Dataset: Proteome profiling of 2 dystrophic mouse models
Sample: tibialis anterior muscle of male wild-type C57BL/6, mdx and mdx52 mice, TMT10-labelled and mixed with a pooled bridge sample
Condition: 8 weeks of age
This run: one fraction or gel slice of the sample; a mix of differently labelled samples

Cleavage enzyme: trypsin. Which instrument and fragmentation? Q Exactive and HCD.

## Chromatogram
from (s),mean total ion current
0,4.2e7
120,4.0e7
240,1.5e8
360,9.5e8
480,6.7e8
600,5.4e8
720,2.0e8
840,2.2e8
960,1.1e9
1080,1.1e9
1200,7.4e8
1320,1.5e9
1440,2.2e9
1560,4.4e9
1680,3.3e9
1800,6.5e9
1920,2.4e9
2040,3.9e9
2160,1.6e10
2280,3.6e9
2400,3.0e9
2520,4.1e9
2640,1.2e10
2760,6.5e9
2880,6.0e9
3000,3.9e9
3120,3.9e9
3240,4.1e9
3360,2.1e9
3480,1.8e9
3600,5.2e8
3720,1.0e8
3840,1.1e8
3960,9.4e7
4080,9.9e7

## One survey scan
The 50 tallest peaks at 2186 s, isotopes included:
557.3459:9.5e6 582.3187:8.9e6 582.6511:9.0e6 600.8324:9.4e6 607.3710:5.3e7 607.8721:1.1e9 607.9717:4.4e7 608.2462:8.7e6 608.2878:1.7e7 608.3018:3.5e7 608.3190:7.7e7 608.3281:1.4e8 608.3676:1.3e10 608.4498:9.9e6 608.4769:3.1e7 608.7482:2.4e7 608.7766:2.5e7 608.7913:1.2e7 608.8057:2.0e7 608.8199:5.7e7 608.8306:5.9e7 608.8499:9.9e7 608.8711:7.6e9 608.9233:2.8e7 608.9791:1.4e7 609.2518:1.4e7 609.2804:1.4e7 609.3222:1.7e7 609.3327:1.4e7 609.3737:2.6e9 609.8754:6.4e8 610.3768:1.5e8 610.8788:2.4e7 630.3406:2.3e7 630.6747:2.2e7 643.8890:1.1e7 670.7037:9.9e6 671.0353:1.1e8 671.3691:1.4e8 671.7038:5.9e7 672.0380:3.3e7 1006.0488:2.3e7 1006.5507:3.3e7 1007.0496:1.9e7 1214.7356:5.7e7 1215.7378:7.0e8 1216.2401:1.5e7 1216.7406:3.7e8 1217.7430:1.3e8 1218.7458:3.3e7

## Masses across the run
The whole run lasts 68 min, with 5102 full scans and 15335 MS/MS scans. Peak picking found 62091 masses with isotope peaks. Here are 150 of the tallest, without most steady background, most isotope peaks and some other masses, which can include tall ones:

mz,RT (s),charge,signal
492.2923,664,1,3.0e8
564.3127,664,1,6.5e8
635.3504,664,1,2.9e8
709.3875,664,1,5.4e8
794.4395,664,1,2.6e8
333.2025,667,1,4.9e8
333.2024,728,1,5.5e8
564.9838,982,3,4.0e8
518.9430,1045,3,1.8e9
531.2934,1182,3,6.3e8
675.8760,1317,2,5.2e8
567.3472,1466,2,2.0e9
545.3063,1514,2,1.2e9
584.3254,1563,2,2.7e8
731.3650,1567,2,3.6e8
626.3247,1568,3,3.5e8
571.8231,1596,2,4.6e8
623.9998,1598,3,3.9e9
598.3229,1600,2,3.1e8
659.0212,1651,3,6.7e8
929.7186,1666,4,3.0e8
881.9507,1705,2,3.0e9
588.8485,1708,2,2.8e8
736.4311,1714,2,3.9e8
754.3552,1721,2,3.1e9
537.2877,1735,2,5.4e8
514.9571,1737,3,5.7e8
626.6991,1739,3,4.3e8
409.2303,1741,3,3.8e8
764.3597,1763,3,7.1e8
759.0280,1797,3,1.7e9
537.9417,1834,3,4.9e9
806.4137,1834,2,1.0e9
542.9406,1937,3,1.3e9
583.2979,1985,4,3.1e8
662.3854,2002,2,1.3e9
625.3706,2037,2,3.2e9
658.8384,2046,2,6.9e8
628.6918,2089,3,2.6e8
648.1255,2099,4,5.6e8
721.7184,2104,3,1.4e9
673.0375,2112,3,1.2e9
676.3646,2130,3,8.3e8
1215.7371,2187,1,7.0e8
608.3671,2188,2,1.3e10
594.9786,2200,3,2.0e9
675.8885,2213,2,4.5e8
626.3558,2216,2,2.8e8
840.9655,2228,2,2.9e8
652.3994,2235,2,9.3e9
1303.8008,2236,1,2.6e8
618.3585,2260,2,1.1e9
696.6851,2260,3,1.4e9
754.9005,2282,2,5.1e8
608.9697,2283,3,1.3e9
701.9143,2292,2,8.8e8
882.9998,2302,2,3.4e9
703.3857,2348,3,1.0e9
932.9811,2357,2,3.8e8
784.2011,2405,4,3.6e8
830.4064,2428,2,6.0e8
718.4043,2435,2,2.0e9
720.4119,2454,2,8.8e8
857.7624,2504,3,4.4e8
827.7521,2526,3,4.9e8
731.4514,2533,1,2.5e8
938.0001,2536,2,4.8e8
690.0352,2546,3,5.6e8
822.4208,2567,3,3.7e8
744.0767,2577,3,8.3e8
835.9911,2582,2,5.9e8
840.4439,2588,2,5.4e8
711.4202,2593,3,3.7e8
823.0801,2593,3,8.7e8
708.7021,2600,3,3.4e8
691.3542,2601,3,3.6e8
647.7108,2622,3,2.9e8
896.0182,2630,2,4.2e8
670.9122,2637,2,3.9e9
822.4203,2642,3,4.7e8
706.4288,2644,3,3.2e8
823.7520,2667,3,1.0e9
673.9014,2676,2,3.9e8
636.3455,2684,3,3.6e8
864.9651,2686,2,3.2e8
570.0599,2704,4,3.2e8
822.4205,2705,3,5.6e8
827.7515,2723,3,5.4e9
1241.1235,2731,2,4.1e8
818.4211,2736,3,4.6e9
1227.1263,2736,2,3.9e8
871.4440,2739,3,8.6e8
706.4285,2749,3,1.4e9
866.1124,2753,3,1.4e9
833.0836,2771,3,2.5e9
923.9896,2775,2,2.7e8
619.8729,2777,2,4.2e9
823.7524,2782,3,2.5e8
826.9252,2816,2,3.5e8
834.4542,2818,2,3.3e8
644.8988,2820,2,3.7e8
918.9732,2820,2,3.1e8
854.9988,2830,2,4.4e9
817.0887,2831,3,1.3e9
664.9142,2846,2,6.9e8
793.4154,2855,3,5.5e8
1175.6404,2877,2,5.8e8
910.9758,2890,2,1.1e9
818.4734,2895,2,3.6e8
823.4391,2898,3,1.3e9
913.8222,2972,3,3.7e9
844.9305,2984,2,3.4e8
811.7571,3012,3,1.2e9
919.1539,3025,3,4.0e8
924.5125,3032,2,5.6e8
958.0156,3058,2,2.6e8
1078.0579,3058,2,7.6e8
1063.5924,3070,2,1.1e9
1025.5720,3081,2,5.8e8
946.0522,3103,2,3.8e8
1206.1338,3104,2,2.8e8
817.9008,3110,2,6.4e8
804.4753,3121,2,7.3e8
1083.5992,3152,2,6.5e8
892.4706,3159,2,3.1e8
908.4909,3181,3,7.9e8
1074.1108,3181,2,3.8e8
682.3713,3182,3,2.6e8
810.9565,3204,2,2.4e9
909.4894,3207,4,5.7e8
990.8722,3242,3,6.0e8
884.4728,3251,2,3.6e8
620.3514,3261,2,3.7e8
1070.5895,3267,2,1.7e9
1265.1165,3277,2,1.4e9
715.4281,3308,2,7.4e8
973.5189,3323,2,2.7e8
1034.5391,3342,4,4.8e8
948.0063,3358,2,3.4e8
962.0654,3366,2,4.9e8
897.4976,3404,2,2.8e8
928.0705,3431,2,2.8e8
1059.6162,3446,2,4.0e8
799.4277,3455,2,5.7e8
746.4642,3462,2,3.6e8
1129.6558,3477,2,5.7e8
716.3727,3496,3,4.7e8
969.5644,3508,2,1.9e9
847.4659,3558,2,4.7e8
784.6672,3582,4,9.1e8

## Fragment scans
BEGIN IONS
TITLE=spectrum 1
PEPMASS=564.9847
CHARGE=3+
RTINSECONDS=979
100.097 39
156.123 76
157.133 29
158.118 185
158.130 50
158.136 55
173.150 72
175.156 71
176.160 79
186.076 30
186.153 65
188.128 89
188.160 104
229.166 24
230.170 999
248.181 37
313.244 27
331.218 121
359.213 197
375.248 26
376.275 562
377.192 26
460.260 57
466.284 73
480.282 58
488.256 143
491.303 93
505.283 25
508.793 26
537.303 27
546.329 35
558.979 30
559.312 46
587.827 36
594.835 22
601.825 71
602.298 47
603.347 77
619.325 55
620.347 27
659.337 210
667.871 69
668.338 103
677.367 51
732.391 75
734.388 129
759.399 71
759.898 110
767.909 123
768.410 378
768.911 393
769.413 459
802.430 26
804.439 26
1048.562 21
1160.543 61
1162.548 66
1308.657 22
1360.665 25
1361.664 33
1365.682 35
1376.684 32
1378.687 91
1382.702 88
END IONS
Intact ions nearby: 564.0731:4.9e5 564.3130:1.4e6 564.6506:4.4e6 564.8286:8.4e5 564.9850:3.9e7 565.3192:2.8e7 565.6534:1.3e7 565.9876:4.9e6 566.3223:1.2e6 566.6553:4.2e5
Putative peptide: [TMT6plex]-EENK[TMT6plex]GGEDK[TMT6plex] [99%]
Identified fragments: cleaved tag at 230.170; a1 at 331.218; b1 at 359.213; y1 at 376.275; a2 at 460.260; b4 2+ at 480.282; b2 at 488.256; y2 at 491.303; b5 2+ at 508.793; b6 2+ at 537.303; y6 2+ at 546.329; parent-H2O 3+ at 558.979; parent-NH3 3+ at 559.312; y7-NH3 2+ at 594.835; b7 2+ at 601.825; b3 at 602.298; y7 2+ at 603.347; y3 at 620.347; b8 2+ at 659.337; y8 2+ at 667.871; y4 at 677.367; y5 at 734.388

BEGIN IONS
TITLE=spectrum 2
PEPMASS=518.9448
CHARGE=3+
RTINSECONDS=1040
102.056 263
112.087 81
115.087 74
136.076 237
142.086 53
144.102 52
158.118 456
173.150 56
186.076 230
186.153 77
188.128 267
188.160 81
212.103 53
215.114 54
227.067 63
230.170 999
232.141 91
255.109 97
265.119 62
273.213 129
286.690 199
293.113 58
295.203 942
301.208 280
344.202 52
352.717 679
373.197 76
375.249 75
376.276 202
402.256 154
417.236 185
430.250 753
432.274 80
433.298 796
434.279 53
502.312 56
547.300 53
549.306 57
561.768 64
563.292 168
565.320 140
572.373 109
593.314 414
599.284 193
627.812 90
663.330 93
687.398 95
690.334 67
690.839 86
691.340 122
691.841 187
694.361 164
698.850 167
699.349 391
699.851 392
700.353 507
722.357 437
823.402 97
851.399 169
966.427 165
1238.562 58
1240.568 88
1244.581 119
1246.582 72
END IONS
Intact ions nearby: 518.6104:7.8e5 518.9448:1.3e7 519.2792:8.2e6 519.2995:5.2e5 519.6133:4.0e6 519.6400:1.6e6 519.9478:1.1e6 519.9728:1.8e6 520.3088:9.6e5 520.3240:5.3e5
Putative peptide: [TMT6plex]-AEYEEDRGK[TMT6plex] [99%]
Identified fragments: immonium E at 102.056; immonium R-NH3 at 112.087; immonium Y at 136.076; cleaved tag at 230.170; EY-CO internal at 265.119; a1 at 273.213; y3-NH3 2+ at 286.690; EY internal at 293.113; y3 2+ at 295.203; b1 at 301.208; y4-NH3 2+ at 344.202; y4 2+ at 352.717; y1 at 376.276; a2 at 402.256; y5 2+ at 417.236; b2 at 430.250; y2 at 433.298; b7 2+ at 561.768; y7 2+ at 563.292; a3 at 565.320; y3-NH3 at 572.373; b3 at 593.314; y8 2+ at 627.812; y4-NH3 at 687.398; a4 at 694.361; b4 at 722.357; a5 at 823.402; b5 at 851.399; b6 at 966.427

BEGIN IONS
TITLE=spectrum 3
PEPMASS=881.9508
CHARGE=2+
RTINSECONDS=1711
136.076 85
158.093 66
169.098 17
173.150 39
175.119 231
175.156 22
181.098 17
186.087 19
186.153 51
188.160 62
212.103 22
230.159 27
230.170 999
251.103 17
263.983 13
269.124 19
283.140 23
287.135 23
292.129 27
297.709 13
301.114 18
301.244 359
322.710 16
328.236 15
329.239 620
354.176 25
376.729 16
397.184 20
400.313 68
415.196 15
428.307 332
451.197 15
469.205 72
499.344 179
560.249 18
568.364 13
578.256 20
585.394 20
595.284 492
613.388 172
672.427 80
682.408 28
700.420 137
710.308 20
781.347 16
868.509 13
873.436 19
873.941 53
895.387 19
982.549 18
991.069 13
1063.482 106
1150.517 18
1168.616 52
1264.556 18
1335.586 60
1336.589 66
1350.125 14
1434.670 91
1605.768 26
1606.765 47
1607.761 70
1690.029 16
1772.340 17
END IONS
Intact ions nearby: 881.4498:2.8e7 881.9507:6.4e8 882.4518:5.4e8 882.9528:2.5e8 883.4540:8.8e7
Putative peptide: [TMT6plex]-VVANSPANADYQER [99%]
Identified fragments: immonium Y at 136.076; y1-NH3 at 158.093; PA internal at 169.098; y1 at 175.119; AN internal at 186.087; cleaved tag at 230.170; PAN internal at 283.140; y2-NH3 at 287.135; YQ internal at 292.129; NAD internal at 301.114; a1 at 301.244; b1 at 329.239; PANA internal at 354.176; a2 at 400.313; y3-NH3 at 415.196; b2 at 428.307; PANAD internal at 469.205; b3 at 499.344; y4-NH3 at 578.256; a4 at 585.394; y4 at 595.284; b4 at 613.388; a5 at 672.427; b5-H2O at 682.408; b5 at 700.420; y5 at 710.308; y6 at 781.347; b7 at 868.509; parent-NH3 2+ at 873.436; y7 at 895.387; b8 at 982.549; y9 at 1063.482; y10 at 1150.517; b10 at 1168.616; y11 at 1264.556; y12 at 1335.586; y12 M+1 at 1336.589; y13 at 1434.670

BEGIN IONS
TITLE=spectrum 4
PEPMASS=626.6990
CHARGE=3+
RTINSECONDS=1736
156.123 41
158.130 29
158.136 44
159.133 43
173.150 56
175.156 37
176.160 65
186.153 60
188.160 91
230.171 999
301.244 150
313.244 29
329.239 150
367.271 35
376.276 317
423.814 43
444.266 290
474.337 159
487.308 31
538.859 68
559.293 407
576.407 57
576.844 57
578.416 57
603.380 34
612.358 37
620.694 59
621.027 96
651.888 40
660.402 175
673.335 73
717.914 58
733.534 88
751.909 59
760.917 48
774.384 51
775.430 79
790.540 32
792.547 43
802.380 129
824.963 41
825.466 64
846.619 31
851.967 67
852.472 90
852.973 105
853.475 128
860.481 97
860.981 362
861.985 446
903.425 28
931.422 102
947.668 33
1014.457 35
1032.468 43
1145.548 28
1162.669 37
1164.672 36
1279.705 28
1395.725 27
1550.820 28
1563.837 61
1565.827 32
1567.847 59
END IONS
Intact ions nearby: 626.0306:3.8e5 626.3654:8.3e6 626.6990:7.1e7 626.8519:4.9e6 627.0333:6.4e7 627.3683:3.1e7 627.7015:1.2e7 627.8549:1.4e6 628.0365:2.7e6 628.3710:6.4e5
Putative peptide: [TMT6plex]-VDDNEETIK[TMT6plex]K[TMT6plex] [99%]
Identified fragments: cleaved tag at 230.171; a1 at 301.244; b1 at 329.239; y2 2+ at 367.271; y1 at 376.276; y3 2+ at 423.814; b2 at 444.266; y4 2+ at 474.337; y5 2+ at 538.859; b3 at 559.293; y6 2+ at 603.380; parent-H2O 3+ at 620.694; parent-NH3 3+ at 621.027; y7-NH3 2+ at 651.888; y7 2+ at 660.402; b4 at 673.335; y8 2+ at 717.914; y2 at 733.534; b9 2+ at 751.909; a5 at 774.384; y9 2+ at 775.430; b5 at 802.380; y3 at 846.619; a6 at 903.425; b6 at 931.422; y4 at 947.668; b7-H2O at 1014.457; b7 at 1032.468; b8 at 1145.548

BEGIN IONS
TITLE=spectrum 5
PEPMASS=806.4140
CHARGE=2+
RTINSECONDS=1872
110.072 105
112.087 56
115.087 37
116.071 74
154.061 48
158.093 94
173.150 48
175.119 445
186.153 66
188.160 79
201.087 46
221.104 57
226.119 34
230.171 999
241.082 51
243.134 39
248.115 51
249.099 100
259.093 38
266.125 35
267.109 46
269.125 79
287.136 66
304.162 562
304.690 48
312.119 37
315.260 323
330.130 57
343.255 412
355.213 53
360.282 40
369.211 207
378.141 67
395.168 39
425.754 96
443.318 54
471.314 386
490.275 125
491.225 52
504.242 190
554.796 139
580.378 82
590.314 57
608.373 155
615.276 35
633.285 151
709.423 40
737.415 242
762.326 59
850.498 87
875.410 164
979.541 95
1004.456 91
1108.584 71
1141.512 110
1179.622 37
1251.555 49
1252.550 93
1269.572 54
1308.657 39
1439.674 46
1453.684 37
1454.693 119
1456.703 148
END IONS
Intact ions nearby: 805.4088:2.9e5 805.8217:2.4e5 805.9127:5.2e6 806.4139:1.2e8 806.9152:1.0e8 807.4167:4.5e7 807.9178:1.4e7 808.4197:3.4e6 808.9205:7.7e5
Putative peptide: [TMT6plex]-IQHELEEAEER [50%] or [TMT6plex]-LQHELEEAEER [50%]
I/L variants: identical fragment masses.
Identified fragments, taking the likeliest candidate: immonium H at 110.072; immonium R-NH3 at 112.087; y1-NH3 at 158.093; y1 at 175.119; EA internal at 201.087; cleaved tag at 230.171; EE-H2O internal at 241.082; EL internal at 243.134; HE-H2O internal at 249.099; EE internal at 259.093; QH internal at 266.125; HE internal at 267.109; y2-NH3 at 287.136; y2 at 304.162; EEA-H2O internal at 312.119; a1 at 315.260; EEA internal at 330.130; b1 at 343.255; QHE internal at 395.168; b5 2+ at 425.754; a2 at 443.318; b2 at 471.314; b6 2+ at 490.275; y4 at 504.242; b7 2+ at 554.796; a3 at 580.378; b8 2+ at 590.314; b3 at 608.373; y5-H2O at 615.276; y5 at 633.285; a4 at 709.423; b4 at 737.415; y6 at 762.326; b5 at 850.498; y7 at 875.410; b6 at 979.541; y8 at 1004.456; b7 at 1108.584; y9 at 1141.512; b8 at 1179.622; y10-H2O at 1251.555; y10-NH3 at 1252.550; y10 at 1269.572; b9 at 1308.657

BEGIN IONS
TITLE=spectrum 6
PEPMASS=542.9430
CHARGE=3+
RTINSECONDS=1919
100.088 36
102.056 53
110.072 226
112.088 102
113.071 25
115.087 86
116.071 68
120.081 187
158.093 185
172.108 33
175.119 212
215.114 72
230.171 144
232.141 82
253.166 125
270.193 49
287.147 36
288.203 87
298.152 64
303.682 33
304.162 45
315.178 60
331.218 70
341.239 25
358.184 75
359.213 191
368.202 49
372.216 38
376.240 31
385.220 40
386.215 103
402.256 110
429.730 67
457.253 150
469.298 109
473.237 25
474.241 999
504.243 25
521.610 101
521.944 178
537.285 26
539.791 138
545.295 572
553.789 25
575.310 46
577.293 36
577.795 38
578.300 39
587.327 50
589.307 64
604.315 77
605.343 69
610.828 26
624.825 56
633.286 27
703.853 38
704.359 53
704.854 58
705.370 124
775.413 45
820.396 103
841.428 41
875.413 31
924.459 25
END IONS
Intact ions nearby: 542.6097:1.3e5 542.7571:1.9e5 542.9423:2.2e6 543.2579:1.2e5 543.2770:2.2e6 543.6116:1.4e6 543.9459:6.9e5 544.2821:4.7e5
Putative peptide: [TMT6plex]-EDLRDTFAAM[Oxidation]GR [99%]
Identified fragments: immonium E at 102.056; immonium R-NH3 at 112.088; immonium F at 120.081; y1-NH3 at 158.093; y1 at 175.119; y2-NH3 at 215.114; cleaved tag at 230.171; y2 at 232.141; y3-CH4SO at 315.178; a1 at 331.218; b1 at 359.213; b4 2+ at 372.216; DLR internal at 385.220; y4-CH4SO at 386.215; b5 2+ at 429.730; y5-CH4SO at 457.253; b2 at 474.241; parent-CH4SO 3+ at 521.610; parent-CH4SO 3+ M+1 at 521.944; y10-CH4SO 2+ at 545.295; b7 2+ at 553.789; y10 2+ at 577.293; y10 2+ M+1 at 577.795; y10 2+ M+2 at 578.300; b3 at 587.327; b8 2+ at 589.307; b9 2+ at 624.825; y7-CH4SO at 705.370; y8-CH4SO at 820.396; b5-NH3 at 841.428

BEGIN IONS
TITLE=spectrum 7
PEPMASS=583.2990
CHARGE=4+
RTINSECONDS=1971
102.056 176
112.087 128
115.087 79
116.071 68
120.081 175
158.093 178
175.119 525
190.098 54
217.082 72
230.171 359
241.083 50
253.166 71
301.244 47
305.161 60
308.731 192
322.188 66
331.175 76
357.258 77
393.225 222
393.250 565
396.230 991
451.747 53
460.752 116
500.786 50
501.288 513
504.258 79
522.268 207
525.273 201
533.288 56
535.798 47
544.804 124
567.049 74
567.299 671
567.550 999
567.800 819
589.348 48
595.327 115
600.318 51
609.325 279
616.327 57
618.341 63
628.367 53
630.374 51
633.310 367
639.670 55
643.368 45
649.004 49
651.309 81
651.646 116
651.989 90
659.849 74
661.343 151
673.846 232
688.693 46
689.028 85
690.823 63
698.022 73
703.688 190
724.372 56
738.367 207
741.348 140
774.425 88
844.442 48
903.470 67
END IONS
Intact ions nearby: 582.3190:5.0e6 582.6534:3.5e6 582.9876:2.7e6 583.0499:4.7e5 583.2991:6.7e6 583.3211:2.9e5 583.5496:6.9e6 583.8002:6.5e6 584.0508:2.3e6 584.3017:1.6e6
Putative peptide: [TMT6plex]-M[Oxidation]K[TMT6plex]DTDSEEEIREAFR [99%]
Identified fragments: immonium E at 102.056; immonium R-NH3 at 112.087; immonium F at 120.081; y1-NH3 at 158.093; y1 at 175.119; DT internal at 217.082; cleaved tag at 230.171; y2-NH3 at 305.161; y2 at 322.188; y5-NH3 2+ at 331.175; y3 at 393.225; y6 2+ at 396.230; y7-H2O 2+ at 451.747; y7 2+ at 460.752; y4-H2O at 504.258; y4 at 522.268; y8 2+ at 525.273; b5 2+ at 533.288; parent-CH4SO 4+ at 567.299; parent-CH4SO 4+ M+1 at 567.550; b6-H2O 2+ at 567.800; y10 2+ at 633.310; y14 3+ at 651.989; y5-NH3 at 661.343; y11 2+ at 690.823; y12 2+ at 741.348; y6-NH3 at 774.425; y7-NH3 at 903.470

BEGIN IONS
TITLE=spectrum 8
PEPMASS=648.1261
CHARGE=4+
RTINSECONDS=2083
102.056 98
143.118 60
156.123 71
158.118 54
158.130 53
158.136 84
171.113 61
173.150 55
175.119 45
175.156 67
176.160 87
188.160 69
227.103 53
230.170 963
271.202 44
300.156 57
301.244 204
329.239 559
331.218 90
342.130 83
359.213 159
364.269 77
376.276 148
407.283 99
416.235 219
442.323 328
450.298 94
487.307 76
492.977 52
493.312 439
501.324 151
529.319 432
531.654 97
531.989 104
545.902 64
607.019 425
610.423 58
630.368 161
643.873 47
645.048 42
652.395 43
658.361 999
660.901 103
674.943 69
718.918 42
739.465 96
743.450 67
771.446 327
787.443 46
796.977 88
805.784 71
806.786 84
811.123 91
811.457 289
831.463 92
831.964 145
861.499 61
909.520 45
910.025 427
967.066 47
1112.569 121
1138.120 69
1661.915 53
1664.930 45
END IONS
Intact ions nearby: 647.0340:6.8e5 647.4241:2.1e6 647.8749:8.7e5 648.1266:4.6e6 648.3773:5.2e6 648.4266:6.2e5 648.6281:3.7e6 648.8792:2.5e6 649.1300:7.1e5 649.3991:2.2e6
Putative peptide: [TMT6plex]-EGLELPEDEEEK[TMT6plex]K[TMT6plex]K[TMT6plex] [99%]
Identified fragments: immonium E at 102.056; GL-CO internal at 143.118; GL internal at 171.113; PE internal at 227.103; cleaved tag at 230.170; GLE internal at 300.156; a1 at 331.218; PED internal at 342.130; b1 at 359.213; y3 3+ at 364.269; y1 at 376.276; y4 3+ at 407.283; b2 at 416.235; y5 3+ at 450.298; EK[TMT6plex] internal at 487.307; y6 3+ at 493.312; a3 at 501.324; b3 at 529.319; y7 3+ at 531.654; y7 3+ M+1 at 531.989; y3 2+ at 545.902; y9 3+ at 607.019; y4 2+ at 610.423; a4 at 630.368; parent-NH3 4+ at 643.873; b4 at 658.361; y5 2+ at 674.943; y6 2+ at 739.465; a5 at 743.450; b5 at 771.446; y7 2+ at 796.977; y8 2+ at 861.499; y9 2+ at 910.025; b8 at 1112.569

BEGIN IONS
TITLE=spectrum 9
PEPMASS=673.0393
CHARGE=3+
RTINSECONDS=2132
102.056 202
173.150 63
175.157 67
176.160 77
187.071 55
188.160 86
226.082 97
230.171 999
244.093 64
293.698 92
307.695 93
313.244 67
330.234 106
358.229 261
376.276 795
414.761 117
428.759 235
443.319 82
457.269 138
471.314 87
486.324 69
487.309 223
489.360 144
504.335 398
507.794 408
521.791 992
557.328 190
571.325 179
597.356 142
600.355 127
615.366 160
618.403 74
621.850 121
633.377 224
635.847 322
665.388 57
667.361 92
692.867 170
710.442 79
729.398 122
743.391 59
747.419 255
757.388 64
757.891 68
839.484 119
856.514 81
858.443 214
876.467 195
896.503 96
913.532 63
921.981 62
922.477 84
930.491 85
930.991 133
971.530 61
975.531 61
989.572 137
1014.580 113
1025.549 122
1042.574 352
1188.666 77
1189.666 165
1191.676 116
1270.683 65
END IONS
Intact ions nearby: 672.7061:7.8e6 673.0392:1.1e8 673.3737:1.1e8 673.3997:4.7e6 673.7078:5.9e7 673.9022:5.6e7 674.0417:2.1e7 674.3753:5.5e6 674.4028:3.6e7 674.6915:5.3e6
Putative peptide: [TMT6plex]-VRELEGEVENEQK[TMT6plex] [99%]
Identified fragments: immonium E at 102.056; EG internal at 187.071; EN-H2O internal at 226.082; cleaved tag at 230.171; EN internal at 244.093; b3 2+ at 307.695; y1 at 376.276; b5 2+ at 428.759; b6 2+ at 457.269; y2-H2O at 486.324; y2-NH3 at 487.309; y2 at 504.335; b7 2+ at 521.791; b8 2+ at 571.325; b3-NH3 at 597.356; y3-H2O at 615.366; y3 at 633.377; b9 2+ at 635.847; parent-NH3 3+ at 667.361; b10 2+ at 692.867; b4-NH3 at 710.442; y4 at 747.419; b11 2+ at 757.388; b11 2+ M+1 at 757.891; b5-NH3 at 839.484; b5 at 856.514; y5 at 876.467; b6-NH3 at 896.503; b6 at 913.532; y6 at 975.531; a7 at 1014.580; b7-NH3 at 1025.549; b7 at 1042.574; b9 at 1270.683

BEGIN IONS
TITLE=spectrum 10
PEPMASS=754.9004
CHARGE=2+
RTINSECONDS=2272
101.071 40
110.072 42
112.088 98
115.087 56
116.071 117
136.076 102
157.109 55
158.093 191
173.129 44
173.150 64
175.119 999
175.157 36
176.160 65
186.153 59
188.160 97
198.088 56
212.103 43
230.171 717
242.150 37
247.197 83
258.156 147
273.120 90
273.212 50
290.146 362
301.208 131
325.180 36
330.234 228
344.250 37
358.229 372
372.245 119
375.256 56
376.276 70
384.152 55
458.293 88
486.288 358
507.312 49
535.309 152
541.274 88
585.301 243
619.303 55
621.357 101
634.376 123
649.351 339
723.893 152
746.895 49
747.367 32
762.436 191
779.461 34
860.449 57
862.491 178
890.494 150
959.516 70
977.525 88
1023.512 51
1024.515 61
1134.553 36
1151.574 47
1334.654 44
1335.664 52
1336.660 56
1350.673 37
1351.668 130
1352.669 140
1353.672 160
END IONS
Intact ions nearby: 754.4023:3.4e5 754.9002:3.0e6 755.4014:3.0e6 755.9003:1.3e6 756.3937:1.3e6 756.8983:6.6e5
Putative peptide: [TMT6plex]-QQYLQSIEDR [99%]
Identified fragments: immonium Q at 101.071; immonium R-NH3 at 112.088; immonium Y at 136.076; y1-H2O at 157.109; y1-NH3 at 158.093; y1 at 175.119; cleaved tag at 230.171; LQ internal at 242.150; y2-NH3 at 273.120; y2 at 290.146; a1 at 330.234; b1 at 358.229; a2 at 458.293; b2 at 486.288; y5 at 619.303; a3 at 621.357; b3 at 649.351; y6 at 747.367; b4 at 762.436; y7 at 860.449; b5 at 890.494; b6-H2O at 959.516; b6 at 977.525; y8 at 1023.512; y8 M+1 at 1024.515; y9-NH3 at 1134.553; y9 at 1151.574
Probable second peptide in the scan: [TMT6plex]-AAYVLDTPEM[Oxidation]R [z=2] - b2 at 372.245; b3 at 535.309; b4 at 634.376; b6 at 862.491; b10 at 1336.660

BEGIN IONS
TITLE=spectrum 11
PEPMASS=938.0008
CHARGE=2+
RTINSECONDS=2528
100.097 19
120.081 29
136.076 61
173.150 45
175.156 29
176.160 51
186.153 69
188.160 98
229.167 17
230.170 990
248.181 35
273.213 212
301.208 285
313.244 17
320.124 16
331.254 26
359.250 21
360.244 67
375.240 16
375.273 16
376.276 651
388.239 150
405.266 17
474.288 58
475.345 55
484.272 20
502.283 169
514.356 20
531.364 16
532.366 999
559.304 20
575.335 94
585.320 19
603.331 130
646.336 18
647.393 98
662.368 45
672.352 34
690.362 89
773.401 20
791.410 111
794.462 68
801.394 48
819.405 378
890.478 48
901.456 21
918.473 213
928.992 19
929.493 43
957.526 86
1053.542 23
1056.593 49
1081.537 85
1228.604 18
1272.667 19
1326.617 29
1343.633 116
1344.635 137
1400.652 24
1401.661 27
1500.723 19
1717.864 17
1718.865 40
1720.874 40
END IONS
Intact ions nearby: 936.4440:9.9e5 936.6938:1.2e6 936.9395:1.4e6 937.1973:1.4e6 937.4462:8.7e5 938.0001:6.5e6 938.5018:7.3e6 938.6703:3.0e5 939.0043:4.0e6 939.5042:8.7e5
Putative peptide: [TMT6plex]-ASNTSEVYFDGVK[TMT6plex] [99%]
Identified fragments: immonium F at 120.081; immonium Y at 136.076; cleaved tag at 230.170; a1 at 273.213; b1 at 301.208; FDG internal at 320.124; y1-NH3 at 359.250; a2 at 360.244; y1 at 376.276; b2 at 388.239; a3 at 474.288; y2 at 475.345; b3-H2O at 484.272; b3 at 502.283; y3-H2O at 514.356; y3 at 532.366; a4 at 575.335; b4-H2O at 585.320; b4 at 603.331; y4 at 647.393; a5 at 662.368; b5-H2O at 672.352; b5 at 690.362; a6 at 791.410; y5 at 794.462; b6-H2O at 801.394; b6 at 819.405; a7 at 890.478; b7 at 918.473; parent-H2O 2+ at 928.992; parent-NH3 2+ at 929.493; y6 at 957.526; a8 at 1053.542; y7 at 1056.593; b8 at 1081.537; b9 at 1228.604; y9 at 1272.667; b10-NH3 at 1326.617; b10 at 1343.633; b10 M+1 at 1344.635; b11 at 1400.652; b11 M+1 at 1401.661

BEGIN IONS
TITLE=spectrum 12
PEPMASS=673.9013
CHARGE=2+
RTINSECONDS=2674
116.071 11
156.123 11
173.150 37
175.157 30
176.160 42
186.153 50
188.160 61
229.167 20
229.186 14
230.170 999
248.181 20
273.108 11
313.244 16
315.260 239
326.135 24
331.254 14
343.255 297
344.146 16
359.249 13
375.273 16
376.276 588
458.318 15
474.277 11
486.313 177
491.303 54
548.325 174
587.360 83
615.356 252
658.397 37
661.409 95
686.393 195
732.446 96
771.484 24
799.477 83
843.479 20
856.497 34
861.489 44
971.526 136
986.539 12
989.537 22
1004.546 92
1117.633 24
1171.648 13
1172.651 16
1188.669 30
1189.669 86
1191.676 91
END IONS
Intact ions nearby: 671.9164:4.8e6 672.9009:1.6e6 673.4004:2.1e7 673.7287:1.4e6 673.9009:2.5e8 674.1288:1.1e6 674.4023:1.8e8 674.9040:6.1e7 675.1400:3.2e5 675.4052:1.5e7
Putative peptide: [TMT6plex]-IE[Methyl]EALGDK[TMT6plex] [90%]
Identified fragments: cleaved tag at 230.170; E[Methyl]E internal at 273.108; a1 at 315.260; E[Methyl]EA-H2O internal at 326.135; b1 at 343.255; E[Methyl]EA internal at 344.146; y1-NH3 at 359.249; y1 at 376.276; a2 at 458.318; y2-NH3 at 474.277; b2 at 486.313; y2 at 491.303; y3 at 548.325; a3 at 587.360; b3 at 615.356; a4 at 658.397; y4 at 661.409; b4 at 686.393; y5 at 732.446; a5 at 771.484; b5 at 799.477; y6-H2O at 843.479; b6 at 856.497; y6 at 861.489; b7 at 971.526; y7-H2O at 986.539; y7 at 1004.546

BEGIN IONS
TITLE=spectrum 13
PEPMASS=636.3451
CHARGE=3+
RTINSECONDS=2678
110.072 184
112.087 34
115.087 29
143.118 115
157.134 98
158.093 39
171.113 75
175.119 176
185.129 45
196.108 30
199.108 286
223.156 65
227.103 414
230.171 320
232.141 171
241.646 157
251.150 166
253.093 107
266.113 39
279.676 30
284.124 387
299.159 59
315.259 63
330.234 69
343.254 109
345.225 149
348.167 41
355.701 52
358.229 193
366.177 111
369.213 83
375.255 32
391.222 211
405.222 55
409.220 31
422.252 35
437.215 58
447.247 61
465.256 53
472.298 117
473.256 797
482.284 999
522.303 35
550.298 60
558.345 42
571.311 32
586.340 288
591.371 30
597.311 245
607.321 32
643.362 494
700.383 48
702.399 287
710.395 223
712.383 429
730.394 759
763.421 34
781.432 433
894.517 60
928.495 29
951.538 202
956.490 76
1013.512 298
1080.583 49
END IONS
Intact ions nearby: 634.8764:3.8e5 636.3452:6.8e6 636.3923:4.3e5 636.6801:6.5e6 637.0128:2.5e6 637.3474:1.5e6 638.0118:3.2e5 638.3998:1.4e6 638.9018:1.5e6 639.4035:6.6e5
Putative peptide: [TMT6plex]-QDLGSPEGIALDHLGR [99%]
Identified fragments: immonium H at 110.072; immonium R-NH3 at 112.087; LG-CO internal at 143.118; IA-CO internal at 157.134; y1-NH3 at 158.093; LG internal at 171.113; y1 at 175.119; IA internal at 185.129; PE-CO internal at 199.108; HL-CO internal at 223.156; PE internal at 227.103; cleaved tag at 230.171; y2 at 232.141; y4 2+ at 241.646; HL internal at 251.150; DH internal at 253.093; PEG-H2O internal at 266.113; PEG internal at 284.124; y5 2+ at 299.159; a1 at 330.234; y3 at 345.225; y6 2+ at 355.701; b1 at 358.229; LDH internal at 366.177; y7 2+ at 391.222; ALDH internal at 437.215; y4-NH3 at 465.256; b2 at 473.256; y4 at 482.284; a3 at 558.345; b3 at 586.340; y5 at 597.311; b4 at 643.362; a5 at 702.399; y6 at 710.395; b5-H2O at 712.383; b5 at 730.394; y7-H2O at 763.421; y7 at 781.432; y8 at 894.517; a7 at 928.495; y9 at 951.538; b7 at 956.490; b8 at 1013.512; y10 at 1080.583

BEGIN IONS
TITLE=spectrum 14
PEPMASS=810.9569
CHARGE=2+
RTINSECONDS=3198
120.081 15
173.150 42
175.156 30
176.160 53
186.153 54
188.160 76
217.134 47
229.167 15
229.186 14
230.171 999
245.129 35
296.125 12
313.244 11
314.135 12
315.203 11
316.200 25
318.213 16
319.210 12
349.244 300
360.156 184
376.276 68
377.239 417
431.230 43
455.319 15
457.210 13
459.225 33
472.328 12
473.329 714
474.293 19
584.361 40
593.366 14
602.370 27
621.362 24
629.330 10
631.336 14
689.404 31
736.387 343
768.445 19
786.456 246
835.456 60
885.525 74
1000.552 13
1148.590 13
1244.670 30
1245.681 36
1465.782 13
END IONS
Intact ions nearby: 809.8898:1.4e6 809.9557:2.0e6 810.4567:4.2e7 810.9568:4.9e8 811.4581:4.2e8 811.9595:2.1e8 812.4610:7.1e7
Putative peptide: [TMT6plex]-FPFDVPSEPK[TMT6plex] [99%]
Identified fragments: immonium F at 120.081; PF-CO internal at 217.134; cleaved tag at 230.171; PF internal at 245.129; PSE-H2O internal at 296.125; PSE internal at 314.135; a1 at 349.244; PFD internal at 360.156; y1 at 376.276; b1 at 377.239; y2-H2O at 455.319; PFDV internal at 459.225; y2 at 473.329; b2 at 474.293; y3-H2O at 584.361; a3 at 593.366; y3 at 602.370; b3 at 621.362; y4 at 689.404; b4 at 736.387; y5-H2O at 768.445; y5 at 786.456; b5 at 835.456; y6 at 885.525; y7 at 1000.552; b8 at 1148.590; y9 at 1244.670; y9 M+1 at 1245.681

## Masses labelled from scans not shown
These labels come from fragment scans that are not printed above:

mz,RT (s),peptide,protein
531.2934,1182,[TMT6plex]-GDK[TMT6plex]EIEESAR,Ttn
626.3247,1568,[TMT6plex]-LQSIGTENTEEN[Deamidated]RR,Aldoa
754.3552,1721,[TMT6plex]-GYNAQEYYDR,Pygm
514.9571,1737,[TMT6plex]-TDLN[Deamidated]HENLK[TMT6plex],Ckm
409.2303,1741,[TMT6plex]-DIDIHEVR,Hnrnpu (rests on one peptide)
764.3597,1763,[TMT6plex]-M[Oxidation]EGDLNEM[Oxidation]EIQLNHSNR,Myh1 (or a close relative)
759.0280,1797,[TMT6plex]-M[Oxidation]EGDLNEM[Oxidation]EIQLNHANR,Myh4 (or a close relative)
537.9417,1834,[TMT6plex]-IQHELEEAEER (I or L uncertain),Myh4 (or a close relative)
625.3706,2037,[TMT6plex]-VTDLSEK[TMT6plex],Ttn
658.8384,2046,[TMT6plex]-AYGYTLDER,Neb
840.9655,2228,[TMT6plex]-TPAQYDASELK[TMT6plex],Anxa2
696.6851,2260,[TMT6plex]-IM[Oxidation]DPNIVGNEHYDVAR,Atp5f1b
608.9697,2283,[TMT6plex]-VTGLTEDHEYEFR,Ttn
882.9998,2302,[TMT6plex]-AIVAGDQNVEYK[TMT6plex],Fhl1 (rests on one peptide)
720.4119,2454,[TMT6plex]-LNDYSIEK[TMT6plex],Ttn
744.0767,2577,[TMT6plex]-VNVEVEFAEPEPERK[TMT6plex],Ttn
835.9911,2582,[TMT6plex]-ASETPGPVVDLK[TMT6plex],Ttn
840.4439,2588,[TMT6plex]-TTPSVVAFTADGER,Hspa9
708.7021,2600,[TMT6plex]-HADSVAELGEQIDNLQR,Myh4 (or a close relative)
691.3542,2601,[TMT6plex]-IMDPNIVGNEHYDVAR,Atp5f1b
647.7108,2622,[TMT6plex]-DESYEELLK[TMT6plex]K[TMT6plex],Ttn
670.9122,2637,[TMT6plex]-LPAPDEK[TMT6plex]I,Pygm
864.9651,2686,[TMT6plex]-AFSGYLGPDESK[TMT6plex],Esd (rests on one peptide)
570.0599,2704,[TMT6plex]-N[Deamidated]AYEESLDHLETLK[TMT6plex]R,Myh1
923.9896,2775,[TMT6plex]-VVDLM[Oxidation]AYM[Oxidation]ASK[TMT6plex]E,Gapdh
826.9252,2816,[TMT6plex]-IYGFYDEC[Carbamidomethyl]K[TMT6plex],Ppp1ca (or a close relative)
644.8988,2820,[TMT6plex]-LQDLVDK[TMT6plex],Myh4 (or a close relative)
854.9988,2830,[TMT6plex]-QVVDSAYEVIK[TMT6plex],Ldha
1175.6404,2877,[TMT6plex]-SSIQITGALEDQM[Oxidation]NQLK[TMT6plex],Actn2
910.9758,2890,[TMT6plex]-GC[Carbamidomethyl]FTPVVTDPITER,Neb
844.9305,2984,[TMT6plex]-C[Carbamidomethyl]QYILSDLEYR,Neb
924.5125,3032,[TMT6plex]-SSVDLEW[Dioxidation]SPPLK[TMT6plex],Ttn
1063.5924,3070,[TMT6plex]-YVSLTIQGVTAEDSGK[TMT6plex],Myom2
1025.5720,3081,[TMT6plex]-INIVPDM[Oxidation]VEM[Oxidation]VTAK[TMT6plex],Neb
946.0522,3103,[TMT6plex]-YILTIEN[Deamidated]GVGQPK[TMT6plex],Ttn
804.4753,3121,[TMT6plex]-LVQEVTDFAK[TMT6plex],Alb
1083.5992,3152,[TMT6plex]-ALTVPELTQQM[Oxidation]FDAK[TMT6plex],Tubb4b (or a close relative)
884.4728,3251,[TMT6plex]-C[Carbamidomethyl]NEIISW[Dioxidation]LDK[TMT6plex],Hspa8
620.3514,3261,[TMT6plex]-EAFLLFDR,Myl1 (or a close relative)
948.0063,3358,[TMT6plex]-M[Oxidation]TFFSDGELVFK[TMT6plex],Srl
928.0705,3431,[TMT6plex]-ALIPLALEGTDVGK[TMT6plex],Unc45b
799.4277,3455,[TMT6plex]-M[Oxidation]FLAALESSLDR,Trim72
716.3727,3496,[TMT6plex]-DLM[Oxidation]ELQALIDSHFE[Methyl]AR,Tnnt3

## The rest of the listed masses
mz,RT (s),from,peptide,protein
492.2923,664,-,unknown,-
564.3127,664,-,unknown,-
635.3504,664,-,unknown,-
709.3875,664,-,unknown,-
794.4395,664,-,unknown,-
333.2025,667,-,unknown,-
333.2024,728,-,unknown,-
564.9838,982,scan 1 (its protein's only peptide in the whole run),[TMT6plex]-EENK[TMT6plex]GGEDK[TMT6plex],Ywhae (rests on one peptide)
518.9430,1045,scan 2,[TMT6plex]-AEYEEDRGK[TMT6plex],Neb
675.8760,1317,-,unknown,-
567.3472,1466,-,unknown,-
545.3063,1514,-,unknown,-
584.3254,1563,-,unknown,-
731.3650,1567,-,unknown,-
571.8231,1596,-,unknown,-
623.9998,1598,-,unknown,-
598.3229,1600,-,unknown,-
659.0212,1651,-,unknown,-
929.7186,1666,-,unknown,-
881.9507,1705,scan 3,[TMT6plex]-VVANSPANADYQER,Ldb3 (or a close relative)
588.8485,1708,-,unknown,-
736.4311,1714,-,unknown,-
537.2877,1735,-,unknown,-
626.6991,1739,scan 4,[TMT6plex]-VDDNEETIK[TMT6plex]K[TMT6plex],Ak1
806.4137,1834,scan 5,[TMT6plex]-IQHELEEAEER (I or L uncertain),Myh4 (or a close relative)
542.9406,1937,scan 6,[TMT6plex]-EDLRDTFAAM[Oxidation]GR,Myl11
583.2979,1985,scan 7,[TMT6plex]-M[Oxidation]K[TMT6plex]DTDSEEEIREAFR,Calm1 (or a close relative)
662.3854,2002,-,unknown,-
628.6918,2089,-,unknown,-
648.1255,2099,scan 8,[TMT6plex]-EGLELPEDEEEK[TMT6plex]K[TMT6plex]K[TMT6plex],Hsp90ab1 (or a close relative)
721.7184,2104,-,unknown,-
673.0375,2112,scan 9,[TMT6plex]-VRELEGEVENEQK[TMT6plex],Myh1 (or a close relative)
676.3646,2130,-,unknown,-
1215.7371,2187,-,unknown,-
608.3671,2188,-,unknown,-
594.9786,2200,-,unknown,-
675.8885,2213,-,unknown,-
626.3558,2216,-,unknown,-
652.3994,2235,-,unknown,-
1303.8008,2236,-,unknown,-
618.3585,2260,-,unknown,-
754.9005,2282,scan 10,[TMT6plex]-QQYLQSIEDR,Sdhb
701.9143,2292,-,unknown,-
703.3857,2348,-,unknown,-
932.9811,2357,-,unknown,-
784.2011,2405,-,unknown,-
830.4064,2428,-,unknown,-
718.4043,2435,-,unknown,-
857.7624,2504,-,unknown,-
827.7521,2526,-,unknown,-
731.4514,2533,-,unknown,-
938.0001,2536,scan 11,[TMT6plex]-ASNTSEVYFDGVK[TMT6plex],Acadvl
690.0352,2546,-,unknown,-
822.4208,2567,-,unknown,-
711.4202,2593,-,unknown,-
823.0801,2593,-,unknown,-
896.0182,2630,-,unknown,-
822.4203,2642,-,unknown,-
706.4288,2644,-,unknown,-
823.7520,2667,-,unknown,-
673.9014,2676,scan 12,[TMT6plex]-IE[Methyl]EALGDK[TMT6plex],Eno3
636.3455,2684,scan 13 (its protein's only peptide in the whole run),[TMT6plex]-QDLGSPEGIALDHLGR,Nid1 (rests on one peptide)
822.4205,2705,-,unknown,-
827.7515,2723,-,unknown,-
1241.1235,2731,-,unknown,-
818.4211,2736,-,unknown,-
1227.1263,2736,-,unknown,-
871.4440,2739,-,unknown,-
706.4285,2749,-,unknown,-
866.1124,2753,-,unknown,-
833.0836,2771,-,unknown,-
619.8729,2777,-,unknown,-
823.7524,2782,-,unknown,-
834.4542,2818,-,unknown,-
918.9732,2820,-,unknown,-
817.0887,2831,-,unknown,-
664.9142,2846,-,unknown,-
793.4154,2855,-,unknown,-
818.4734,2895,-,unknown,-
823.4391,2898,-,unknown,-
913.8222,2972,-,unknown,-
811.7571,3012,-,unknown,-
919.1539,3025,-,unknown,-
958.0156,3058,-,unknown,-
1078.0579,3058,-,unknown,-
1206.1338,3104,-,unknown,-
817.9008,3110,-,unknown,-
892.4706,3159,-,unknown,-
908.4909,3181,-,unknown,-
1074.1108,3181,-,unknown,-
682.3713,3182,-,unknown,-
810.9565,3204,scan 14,[TMT6plex]-FPFDVPSEPK[TMT6plex],Ttn
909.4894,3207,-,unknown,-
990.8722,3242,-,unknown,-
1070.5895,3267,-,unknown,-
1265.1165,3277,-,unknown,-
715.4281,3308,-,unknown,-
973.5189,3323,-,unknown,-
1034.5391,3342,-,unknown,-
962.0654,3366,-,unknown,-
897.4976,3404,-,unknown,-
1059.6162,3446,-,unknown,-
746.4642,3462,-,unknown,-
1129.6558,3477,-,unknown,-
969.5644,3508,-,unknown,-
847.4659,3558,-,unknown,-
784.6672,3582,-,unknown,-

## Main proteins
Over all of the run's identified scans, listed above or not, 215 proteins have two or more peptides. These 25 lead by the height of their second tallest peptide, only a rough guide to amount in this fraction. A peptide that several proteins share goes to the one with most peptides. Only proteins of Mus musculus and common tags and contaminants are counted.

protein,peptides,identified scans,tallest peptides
"Glycogen phosphorylase, muscle form (Pygm, Q9WUB3)",17,29,3.9e9 3.1e9 2.0e8
"Titin (Ttn, A2ASS6)",178,224,3.2e9 2.4e9 1.3e9
"Myosin-4 (Myh4, Q5SX39)",85,177,4.9e9 1.7e9 3.7e8
"Myosin regulatory light chain 11 (Myl11, P97457)",13,47,1.4e9 1.3e9 1.9e8
"Nebulin (Neb, A0A571BF58)",72,88,1.8e9 1.1e9 6.9e8
"Myosin-1 (Myh1, Q5SX40)",23,46,1.2e9 7.1e8 3.2e8
"Stress-70 protein, mitochondrial (Hspa9, P38647)",7,7,1.1e9 5.4e8 1.4e7
"Myosin light chain 1/3, skeletal muscle isoform (Myl1, P05977)",7,18,2.5e9 3.7e8 2.1e8
"Tripartite motif-containing protein 72 (Trim72, Q1XH17)",3,6,5.7e8 2.4e8 2.7e6
"Protein unc-45 homolog B (Unc45b, Q8CGY6)",3,4,2.8e8 2.3e8 7.1e5
"Actin, alpha skeletal muscle (Acta1, P68134) (or a close relative)",11,14,3.1e8 1.9e8 1.7e8
"Creatine kinase M-type (Ckm, P07310)",9,16,5.7e8 1.7e8 6.4e7
"Tropomyosin beta chain (Tpm2, P58774)",16,27,2.0e8 1.5e8 1.2e8
"Sarcoplasmic/endoplasmic reticulum calcium ATPase 1 (Atp2a1, Q8R429)",15,26,1.5e8 1.3e8 1.2e8
"Annexin A2 (Anxa2, P07356)",3,3,2.9e8 1.1e8 1.9e6
"Alpha-actinin-3 (Actn3, O88990)",14,19,1.1e8 9.3e7 5.5e7
"Calmodulin-1 (Calm1, P0DP26)",3,7,3.1e8 8.5e7 5.1e6
"Glyceraldehyde-3-phosphate dehydrogenase (Gapdh, P16858)",3,9,2.7e8 7.3e7 5.0e7
"Glutathione S-transferase Mu 5 (Gstm5, P48774)",2,3,8.2e7 6.7e7
"Electrogenic aspartate/glutamate antiporter SLC25A12, mitochondrial (Slc25a12, Q8BH59)",3,4,1.6e8 6.5e7 6.5e6
"Sarcolemmal membrane-associated protein (Slmap, Q3URD3)",3,3,6.8e7 6.5e7 6.5e6
"Fructose-bisphosphate aldolase A (Aldoa, P05064)",9,13,3.5e8 6.3e7 2.9e7
"Albumin (Alb, P07724)",8,11,7.3e8 6.1e7 2.8e7
"ATP synthase F(1) complex catalytic subunit beta, mitochondrial (Atp5f1b, P56480)",6,17,1.4e9 5.9e7 2.8e7
"Troponin C, skeletal muscle (Tnnc2, P20801)",7,11,6.3e7 5.6e7 3.3e7